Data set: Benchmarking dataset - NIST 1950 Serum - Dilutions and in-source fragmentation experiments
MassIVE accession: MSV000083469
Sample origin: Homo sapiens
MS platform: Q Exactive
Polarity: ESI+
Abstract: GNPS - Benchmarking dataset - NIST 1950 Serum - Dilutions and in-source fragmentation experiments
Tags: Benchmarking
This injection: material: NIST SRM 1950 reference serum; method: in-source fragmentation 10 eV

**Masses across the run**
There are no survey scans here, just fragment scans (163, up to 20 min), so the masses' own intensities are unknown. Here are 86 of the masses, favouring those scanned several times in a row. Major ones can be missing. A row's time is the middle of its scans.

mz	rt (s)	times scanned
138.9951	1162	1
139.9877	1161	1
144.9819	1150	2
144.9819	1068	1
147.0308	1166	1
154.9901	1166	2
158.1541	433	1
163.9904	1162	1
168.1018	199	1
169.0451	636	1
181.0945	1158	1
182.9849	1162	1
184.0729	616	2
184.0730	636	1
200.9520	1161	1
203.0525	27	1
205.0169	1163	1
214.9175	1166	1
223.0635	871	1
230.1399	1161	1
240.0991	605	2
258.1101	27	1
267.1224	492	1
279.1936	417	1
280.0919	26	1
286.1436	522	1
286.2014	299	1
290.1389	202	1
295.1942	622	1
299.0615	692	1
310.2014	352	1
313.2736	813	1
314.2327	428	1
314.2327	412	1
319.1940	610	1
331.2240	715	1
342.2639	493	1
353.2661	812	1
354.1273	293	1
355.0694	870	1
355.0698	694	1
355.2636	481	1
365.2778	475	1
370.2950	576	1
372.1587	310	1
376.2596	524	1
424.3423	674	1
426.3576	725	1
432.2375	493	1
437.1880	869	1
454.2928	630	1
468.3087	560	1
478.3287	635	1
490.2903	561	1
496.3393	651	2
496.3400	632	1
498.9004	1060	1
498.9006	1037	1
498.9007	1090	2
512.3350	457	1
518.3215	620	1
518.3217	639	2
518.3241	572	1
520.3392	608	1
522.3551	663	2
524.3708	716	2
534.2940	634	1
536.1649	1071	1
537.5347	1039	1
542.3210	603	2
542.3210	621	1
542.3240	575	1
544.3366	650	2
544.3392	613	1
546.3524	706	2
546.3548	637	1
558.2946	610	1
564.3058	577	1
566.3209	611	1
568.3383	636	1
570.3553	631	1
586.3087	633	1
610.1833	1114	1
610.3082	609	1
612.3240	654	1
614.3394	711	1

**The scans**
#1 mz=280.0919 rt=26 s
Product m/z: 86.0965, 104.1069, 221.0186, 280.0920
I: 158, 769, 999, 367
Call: Glycero-3-phosphocholine, C[N+](C)(C)CCOP(=O)([O-])OCC(O)CO; C8H20NO6P, [M+Na]+. No standard was run. Likely class: Glycerophospholipids.
Chance of each structure for C8H20NO6P [M+Na]+:
- Glycero-3-phosphocholine, C[N+](C)(C)CCOP(=O)([O-])OCC(O)CO 98%
- none of these 2%
Peak formulas, by exact mass:
- 280.0920 C8H20NNaO6P+ precursor
- 221.0186 C5H11NaO6P+ (piece *CCOP(=O)([O-])OCC(O)CO)
- 104.1069 C5H14NO+ choline
- 86.0965 C5H12N+

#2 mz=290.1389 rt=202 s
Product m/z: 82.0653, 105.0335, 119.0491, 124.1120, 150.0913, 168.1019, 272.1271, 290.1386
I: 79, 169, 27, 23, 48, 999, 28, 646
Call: Neutral formula C16H19NO4 ([M+H]+); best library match Benzoylecgonine, SMILES CN1C2CCC1C(C(=O)O)C(OC(=O)c1ccccc1)C2. Stereochemistry is not determined. (Benzenoids / Benzene and substituted derivatives).
Peak formulas, by exact mass:
- 290.1386 C16H20NO4+ precursor
- 272.1271 C16H18NO3+
- 168.1019 C9H14NO2+ (piece *C1CC2CCC(C1C(=O)O)N2C)
- 150.0913 C9H12NO+
- 124.1120 C8H14N+
- 119.0491 C8H7O+
- 105.0335 C7H5O+ benzoyl
- 82.0653 C5H8N+

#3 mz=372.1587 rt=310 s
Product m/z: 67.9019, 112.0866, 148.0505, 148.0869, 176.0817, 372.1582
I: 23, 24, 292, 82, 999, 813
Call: Trazodone, O=c1n(CCCN2CCN(c3cccc(Cl)c3)CC2)nc2ccccn12; C19H22ClN5O, [M+H]+. No standard was run. Likely class: Diazinanes.
Chance of each structure for C19H22ClN5O [M+H]+:
- Trazodone, O=c1n(CCCN2CCN(c3cccc(Cl)c3)CC2)nc2ccccn12 99%
- none of these 1%
Peak formulas, by exact mass:
- 372.1582 C19H23ClN5O+ precursor
- 176.0817 C9H10N3O+ (piece *CCCn1nc2ccccn2c1=O)
- 148.0869 C8H10N3+
- 148.0505 C7H6N3O+ (piece *Cn1nc2ccccn2c1=O)

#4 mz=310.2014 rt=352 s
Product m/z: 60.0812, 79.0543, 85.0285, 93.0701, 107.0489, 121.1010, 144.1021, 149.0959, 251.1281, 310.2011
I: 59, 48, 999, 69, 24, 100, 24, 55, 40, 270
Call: Lipid: CAR 10:3 (C17H27NO4, [M+H]+). Double-bond position and branching are not determined.
Peak formulas, by exact mass:
- 310.2011 C17H28NO4+ precursor
- 251.1281 C14H19O4+
- 149.0959 C10H13O+
- 121.1010 C9H13+
- 93.0701 C7H9+
- 85.0285 C4H5O2+
- 79.0543 C6H7+
- 60.0812 C3H10N+

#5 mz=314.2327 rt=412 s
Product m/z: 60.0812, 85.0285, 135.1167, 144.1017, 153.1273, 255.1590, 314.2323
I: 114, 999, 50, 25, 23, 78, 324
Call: Lipid CAR 10:1 (C17H32NO4, [M]+), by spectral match. Compound class: acylcarnitine.
Peak formulas, by exact mass:
- 314.2323 C17H32NO4+ precursor
- 255.1590 C14H23O4+
- 153.1273 C10H17O+
- 135.1167 C10H15+
- 85.0285 C4H5O2+
- 60.0812 C3H10N+

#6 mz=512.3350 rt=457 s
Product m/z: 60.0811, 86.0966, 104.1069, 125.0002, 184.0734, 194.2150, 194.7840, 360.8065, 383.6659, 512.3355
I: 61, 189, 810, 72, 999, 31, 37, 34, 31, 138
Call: A weak lead: LPC 16:0;O, C24H50NO8P, [M+H]+.
Peak formulas, by exact mass:
- 512.3355 C24H51NO8P+ precursor
- 184.0734 C5H15NO4P+
- 125.0002 C2H6O4P+
- 104.1069 C5H14NO+
- 86.0966 C5H12N+
- 60.0811 C3H10N+

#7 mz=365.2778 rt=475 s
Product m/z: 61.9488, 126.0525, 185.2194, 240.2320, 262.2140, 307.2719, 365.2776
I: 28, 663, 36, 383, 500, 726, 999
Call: Lauramidopropyl betaine, CCCCCCCCCCCC(=O)NCCC[N+](C)(C)CC(=O)[O-] or a close isomer (C19H38N2O3, [M+Na]+). Likely class: Carboxylic acids and derivatives.
Peak formulas, by exact mass:
- 365.2776 C19H38N2NaO3+ precursor
- 307.2719 C17H36N2NaO+
- 262.2140 C15H29NNaO+
- 240.2320 C15H30NO+
- 126.0525 C4H9NNaO2+

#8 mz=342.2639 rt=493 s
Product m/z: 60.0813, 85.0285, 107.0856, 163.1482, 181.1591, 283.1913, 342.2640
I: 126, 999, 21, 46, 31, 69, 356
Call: Level 3: CAR 12:1 | C19H35NO4 | [M+H]+. The chain is known only by its carbons and double bonds.
Peak formulas, by exact mass:
- 342.2640 C19H36NO4+ precursor
- 163.1482 C12H19+
- 85.0285 C4H5O2+
- 60.0813 C3H10N+

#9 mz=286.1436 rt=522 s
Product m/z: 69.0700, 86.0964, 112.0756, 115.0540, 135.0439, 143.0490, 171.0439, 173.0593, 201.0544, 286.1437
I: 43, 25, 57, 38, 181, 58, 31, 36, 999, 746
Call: C17H19NO3, seen as [M+H]+. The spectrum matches Piperine, O=C(C=CC=Cc1ccc2c(c1)OCO2)N1CCCCC1 (MSI level 2). Compound class: Alkaloids and derivatives.
Peak formulas, by exact mass:
- 286.1437 C17H20NO3+ precursor
- 201.0544 C12H9O3+ (piece *C(=O)C=CC=Cc1ccc2c(c1)OCO2)
- 173.0593 C11H9O2+ (piece *C=CC=Cc1ccc2c(c1)OCO2)
- 171.0439 C11H7O2+
- 143.0490 C10H7O+
- 135.0439 C8H7O2+
- 115.0540 C9H7+
- 112.0756 C6H10NO+ (piece *C(=O)N1CCCCC1)
- 86.0964 C5H12N+ (piece *N1CCCCC1)
- 69.0700 C5H9+

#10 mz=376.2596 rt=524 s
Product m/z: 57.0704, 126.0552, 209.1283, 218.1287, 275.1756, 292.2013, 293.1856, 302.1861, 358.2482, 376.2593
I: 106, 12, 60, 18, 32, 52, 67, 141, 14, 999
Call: [M+H]+ of C21H33N3O3, probably CC(C)(C)C(=O)Nc1cc(NC(=O)C(C)(C)C)cc(NC(=O)C(C)(C)C)c1. Likely class: Benzene and substituted derivatives.
Chance of each structure for C21H33N3O3 [M+H]+:
- CC(C)(C)C(=O)Nc1cc(NC(=O)C(C)(C)C)cc(NC(=O)C(C)(C)C)c1 74%
- none of these 26%
Peak formulas, by exact mass:
- 376.2593 C21H34N3O3+ precursor
- 358.2482 C21H32N3O2+
- 302.1861 C17H24N3O2+
- 293.1856 C16H25N2O3+
- 292.2013 C16H26N3O2+ (piece *Nc1cc(NC(=O)C(C)(C)C)cc(NC(=O)C(C)(C)C)c1)
- 275.1756 C16H23N2O2+ (piece *c1cc(NC(=O)C(C)(C)C)cc(NC(=O)C(C)(C)C)c1)
- 218.1287 C12H16N3O+
- 209.1283 C11H17N2O2+
- 126.0552 C6H8NO2+
- 57.0704 C4H9+ (piece *C(C)(C)C)

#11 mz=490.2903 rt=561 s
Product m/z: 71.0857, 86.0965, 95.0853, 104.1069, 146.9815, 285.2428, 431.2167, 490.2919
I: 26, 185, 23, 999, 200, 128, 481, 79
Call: Lipid LPC 14:0 (C22H46NO7P, [M+Na]+), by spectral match. Branching and the place of the chain on the backbone are not determined. Belongs to lysophosphatidylcholine.
Peak formulas, by exact mass:
- 490.2919 C22H46NNaO7P+ precursor
- 431.2167 C19H37NaO7P+
- 285.2428 C17H33O3+
- 146.9815 C2H5NaO4P+
- 104.1069 C5H14NO+
- 86.0965 C5H12N+

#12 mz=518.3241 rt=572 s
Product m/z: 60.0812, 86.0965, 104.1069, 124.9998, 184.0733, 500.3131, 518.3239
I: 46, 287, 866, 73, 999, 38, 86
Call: Level 3: LPC 18:3 | C26H48NO7P | [M+H]+.
Peak formulas, by exact mass:
- 518.3239 C26H49NO7P+ precursor
- 184.0733 C5H15NO4P+
- 124.9998 C2H6O4P+
- 104.1069 C5H14NO+
- 86.0965 C5H12N+
- 60.0812 C3H10N+

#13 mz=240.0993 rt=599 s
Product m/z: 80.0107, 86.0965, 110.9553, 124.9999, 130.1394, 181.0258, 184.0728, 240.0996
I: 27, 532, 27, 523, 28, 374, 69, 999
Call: Tentatively C[N+](C)(C)CCOP(=O)(O)OCCC=O or a related isomer (C8H19NO5P, [M]+). Likely class: Organic phosphoric acids and derivatives.
Peak formulas, by exact mass:
- 240.0996 C8H19NO5P+ precursor
- 184.0728 C5H15NO4P+
- 181.0258 C5H10O5P+
- 124.9999 C2H6O4P+
- 86.0965 C5H12N+

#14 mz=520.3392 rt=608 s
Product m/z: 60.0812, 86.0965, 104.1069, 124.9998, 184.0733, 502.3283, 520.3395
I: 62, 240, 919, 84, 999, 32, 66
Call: lysophosphatidylcholine; LPC 18:2; C26H50NO7P; [M+H]+. The chain is known only by its carbons and double bonds.
Peak formulas, by exact mass:
- 520.3395 C26H51NO7P+ precursor
- 184.0733 C5H15NO4P+
- 124.9998 C2H6O4P+
- 104.1069 C5H14NO+
- 86.0965 C5H12N+
- 60.0812 C3H10N+

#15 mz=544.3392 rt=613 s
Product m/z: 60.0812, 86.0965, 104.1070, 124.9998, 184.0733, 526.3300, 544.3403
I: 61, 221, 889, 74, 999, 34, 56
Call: Level 3: LPC 20:4 | C28H50NO7P | [M+H]+. The chain is known only by its carbons and double bonds.
Peak formulas, by exact mass:
- 544.3403 C28H51NO7P+ precursor
- 184.0733 C5H15NO4P+
- 124.9998 C2H6O4P+
- 104.1070 C5H14NO+
- 86.0965 C5H12N+
- 60.0812 C3H10N+

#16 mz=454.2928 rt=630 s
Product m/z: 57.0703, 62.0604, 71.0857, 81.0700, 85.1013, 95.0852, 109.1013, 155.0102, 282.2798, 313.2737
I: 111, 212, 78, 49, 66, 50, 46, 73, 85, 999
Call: lysophosphatidylethanolamine; LPE 16:0; C21H44NO7P; [M+H]+. Branching and the place of the chain on the backbone are not determined.
Peak formulas, by exact mass:
- 313.2737 C19H37O3+
- 282.2798 C18H36NO+
- 155.0102 C3H8O5P+
- 109.1013 C8H13+
- 95.0852 C7H11+
- 85.1013 C6H13+
- 81.0700 C6H9+
- 71.0857 C5H11+
- 62.0604 C2H8NO+
- 57.0703 C4H9+

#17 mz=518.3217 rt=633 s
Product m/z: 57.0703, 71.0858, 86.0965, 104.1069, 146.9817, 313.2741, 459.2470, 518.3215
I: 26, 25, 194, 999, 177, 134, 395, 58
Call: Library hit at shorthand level: LPC 16:0 | C24H50NO7P | [M+Na]+. (lysophosphatidylcholine).
Peak formulas, by exact mass:
- 518.3215 C24H50NNaO7P+ precursor
- 459.2470 C21H41NaO7P+
- 313.2741 C19H37O3+
- 146.9817 C2H5NaO4P+
- 104.1069 C5H14NO+
- 86.0965 C5H12N+

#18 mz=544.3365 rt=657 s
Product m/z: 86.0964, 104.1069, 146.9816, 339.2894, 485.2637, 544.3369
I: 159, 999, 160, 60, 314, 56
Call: C26H52NO7P, seen as [M+Na]+: LPC 18:1. The chain is known only by its carbons and double bonds. Class: lysophosphatidylcholine.
Peak formulas, by exact mass:
- 544.3369 C26H52NNaO7P+ precursor
- 485.2637 C23H43NaO7P+
- 339.2894 C21H39O3+
- 146.9816 C2H5NaO4P+
- 104.1069 C5H14NO+
- 86.0964 C5H12N+

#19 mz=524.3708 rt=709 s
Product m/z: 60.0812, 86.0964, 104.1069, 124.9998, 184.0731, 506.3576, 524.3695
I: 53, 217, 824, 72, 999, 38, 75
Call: LPC 18:0, C26H54NO7P, [M+H]+; lysophosphatidylcholine by its class-specific fragments.
Peak formulas, by exact mass:
- 524.3695 C26H55NO7P+ precursor
- 184.0731 C5H15NO4P+
- 124.9998 C2H6O4P+
- 104.1069 C5H14NO+
- 86.0964 C5H12N+
- 60.0812 C3H10N+

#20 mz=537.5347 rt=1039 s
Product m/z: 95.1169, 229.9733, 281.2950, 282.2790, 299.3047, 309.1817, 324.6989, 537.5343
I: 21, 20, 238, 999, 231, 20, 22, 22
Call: [M+H]+ of C34H68N2O2; probably N-[2-(hexadecanoylamino)ethyl]hexadecanamide, CCCCCCCCCCCCCCCC(=O)NCCNC(=O)CCCCCCCCCCCCCCC or a near isomer. Likely class: Fatty Acyls.
Peak formulas, by exact mass:
- 537.5343 C34H69N2O2+ precursor
- 299.3047 C18H39N2O+
- 282.2790 C18H36NO+
- 281.2950 C18H37N2+

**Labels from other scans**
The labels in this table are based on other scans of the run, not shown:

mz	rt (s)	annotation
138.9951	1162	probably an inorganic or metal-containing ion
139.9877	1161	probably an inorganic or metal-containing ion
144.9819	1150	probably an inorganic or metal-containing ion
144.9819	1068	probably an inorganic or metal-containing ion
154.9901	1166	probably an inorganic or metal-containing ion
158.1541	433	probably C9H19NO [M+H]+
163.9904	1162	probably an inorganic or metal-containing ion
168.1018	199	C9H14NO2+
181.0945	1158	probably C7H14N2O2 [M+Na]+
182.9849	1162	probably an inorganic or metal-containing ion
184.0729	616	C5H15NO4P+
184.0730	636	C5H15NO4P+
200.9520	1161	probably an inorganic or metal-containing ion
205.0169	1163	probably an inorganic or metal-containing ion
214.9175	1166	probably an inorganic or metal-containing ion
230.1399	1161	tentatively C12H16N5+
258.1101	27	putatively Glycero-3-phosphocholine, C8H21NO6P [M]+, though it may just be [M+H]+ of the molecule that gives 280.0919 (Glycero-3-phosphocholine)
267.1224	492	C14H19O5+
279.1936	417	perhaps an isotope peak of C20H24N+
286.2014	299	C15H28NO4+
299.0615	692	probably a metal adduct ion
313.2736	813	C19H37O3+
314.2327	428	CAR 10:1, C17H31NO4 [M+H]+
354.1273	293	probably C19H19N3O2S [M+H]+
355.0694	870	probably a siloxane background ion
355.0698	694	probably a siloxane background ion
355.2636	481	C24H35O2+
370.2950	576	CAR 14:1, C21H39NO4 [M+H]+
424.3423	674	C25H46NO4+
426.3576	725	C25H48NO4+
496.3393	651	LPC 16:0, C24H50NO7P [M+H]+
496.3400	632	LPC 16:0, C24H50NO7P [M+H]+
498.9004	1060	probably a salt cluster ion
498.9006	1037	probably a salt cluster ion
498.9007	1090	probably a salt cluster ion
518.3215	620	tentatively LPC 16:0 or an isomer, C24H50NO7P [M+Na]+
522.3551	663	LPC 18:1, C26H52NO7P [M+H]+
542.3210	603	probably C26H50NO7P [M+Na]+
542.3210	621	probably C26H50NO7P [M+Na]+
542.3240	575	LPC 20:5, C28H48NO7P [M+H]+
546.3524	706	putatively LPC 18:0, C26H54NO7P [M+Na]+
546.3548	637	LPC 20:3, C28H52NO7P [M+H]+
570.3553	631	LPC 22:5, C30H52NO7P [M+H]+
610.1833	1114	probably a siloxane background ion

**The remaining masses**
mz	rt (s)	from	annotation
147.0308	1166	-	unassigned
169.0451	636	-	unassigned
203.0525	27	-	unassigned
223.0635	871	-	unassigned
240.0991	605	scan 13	tentatively C[N+](C)(C)CCOP(=O)(O)OCCC=O or an isomer, C8H19NO5P [M]+
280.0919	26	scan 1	Glycero-3-phosphocholine, C8H20NO6P [M+Na]+
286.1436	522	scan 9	putatively Piperine, C17H19NO3 [M+H]+
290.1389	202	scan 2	putatively Benzoylecgonine, C16H19NO4 [M+H]+
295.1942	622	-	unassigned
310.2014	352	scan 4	CAR 10:3, C17H27NO4 [M+H]+
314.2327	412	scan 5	putatively CAR 10:1, C17H32NO4 [M]+
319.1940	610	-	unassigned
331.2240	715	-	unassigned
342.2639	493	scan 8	CAR 12:1, C19H35NO4 [M+H]+
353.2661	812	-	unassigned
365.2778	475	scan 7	Lauramidopropyl betaine or an isomer, C19H38N2O3 [M+Na]+, usually a lab contaminant
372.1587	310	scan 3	Trazodone, C19H22ClN5O [M+H]+
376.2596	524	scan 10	likely CC(C)(C)C(=O)Nc1cc(NC(=O)C(C)(C)C)cc(NC(=O)C(C)(C)C)c1, C21H33N3O3 [M+H]+, usually a lab contaminant
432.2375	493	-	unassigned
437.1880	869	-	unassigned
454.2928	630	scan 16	LPE 16:0, C21H44NO7P [M+H]+
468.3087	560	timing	probably [M+H]+ of the molecule that gives 490.2903 (putatively LPC 14:0)
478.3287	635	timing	probably [M+H-H2O]+ of the molecule that gives 496.3400 (LPC 16:0)
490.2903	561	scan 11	putatively LPC 14:0, C22H46NO7P [M+Na]+
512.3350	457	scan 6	tentatively LPC 16:0;O, C24H50NO8P [M+H]+
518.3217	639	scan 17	putatively LPC 16:0, C24H50NO7P [M+Na]+
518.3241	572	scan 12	LPC 18:3, C26H48NO7P [M+H]+
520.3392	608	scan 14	LPC 18:2, C26H50NO7P [M+H]+
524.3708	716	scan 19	LPC 18:0, C26H54NO7P [M+H]+
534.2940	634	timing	probably [M+K]+ of the molecule that gives 518.3217 (putatively LPC 16:0)
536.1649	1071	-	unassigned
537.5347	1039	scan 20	likely N-[2-(hexadecanoylamino)ethyl]hexadecanamide or an isomer, C34H68N2O2 [M+H]+, usually a lab contaminant
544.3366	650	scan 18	putatively LPC 18:1, C26H52NO7P [M+Na]+
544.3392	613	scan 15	LPC 20:4, C28H50NO7P [M+H]+
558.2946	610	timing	probably [M+K]+ of the molecule that gives 520.3392 (LPC 18:2)
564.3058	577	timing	probably [M+Na]+ of the molecule that gives 542.3240 (LPC 20:5)
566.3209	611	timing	probably [M+Na]+ of the molecule that gives 544.3392 (LPC 20:4)
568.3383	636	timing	probably [M+Na]+ of the molecule that gives 546.3548 (LPC 20:3)
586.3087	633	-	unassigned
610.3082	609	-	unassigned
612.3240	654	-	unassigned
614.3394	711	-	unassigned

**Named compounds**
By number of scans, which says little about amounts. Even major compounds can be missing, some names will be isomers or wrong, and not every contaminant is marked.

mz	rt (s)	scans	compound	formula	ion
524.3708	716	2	LPC 18:0	C26H54NO7P	[M+H]+
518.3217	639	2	putatively LPC 16:0	C24H50NO7P	[M+Na]+
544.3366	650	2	putatively LPC 18:1	C26H52NO7P	[M+Na]+
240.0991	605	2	tentatively C[N+](C)(C)CCOP(=O)(O)OCCC=O or an isomer	C8H19NO5P	[M]+
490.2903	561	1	putatively LPC 14:0	C22H46NO7P	[M+Na]+
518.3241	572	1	LPC 18:3	C26H48NO7P	[M+H]+
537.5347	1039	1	likely N-[2-(hexadecanoylamino)ethyl]hexadecanamide or an isomer, usually a lab contaminant	C34H68N2O2	[M+H]+
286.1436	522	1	putatively Piperine	C17H19NO3	[M+H]+
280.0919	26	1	Glycero-3-phosphocholine	C8H20NO6P	[M+Na]+
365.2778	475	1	Lauramidopropyl betaine or an isomer, usually a lab contaminant	C19H38N2O3	[M+Na]+
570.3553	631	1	LPC 22:5	C30H52NO7P	[M+H]+
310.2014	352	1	CAR 10:3	C17H27NO4	[M+H]+
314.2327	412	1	putatively CAR 10:1	C17H32NO4	[M]+
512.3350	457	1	tentatively LPC 16:0;O	C24H50NO8P	[M+H]+
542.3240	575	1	LPC 20:5	C28H48NO7P	[M+H]+
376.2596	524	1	likely CC(C)(C)C(=O)Nc1cc(NC(=O)C(C)(C)C)cc(NC(=O)C(C)(C)C)c1, usually a lab contaminant	C21H33N3O3	[M+H]+
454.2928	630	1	LPE 16:0	C21H44NO7P	[M+H]+
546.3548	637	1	LPC 20:3	C28H52NO7P	[M+H]+
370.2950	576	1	CAR 14:1	C21H39NO4	[M+H]+
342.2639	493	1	CAR 12:1	C19H35NO4	[M+H]+
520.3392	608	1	LPC 18:2	C26H50NO7P	[M+H]+
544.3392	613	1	LPC 20:4	C28H50NO7P	[M+H]+
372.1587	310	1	Trazodone	C19H22ClN5O	[M+H]+
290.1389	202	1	putatively Benzoylecgonine	C16H19NO4	[M+H]+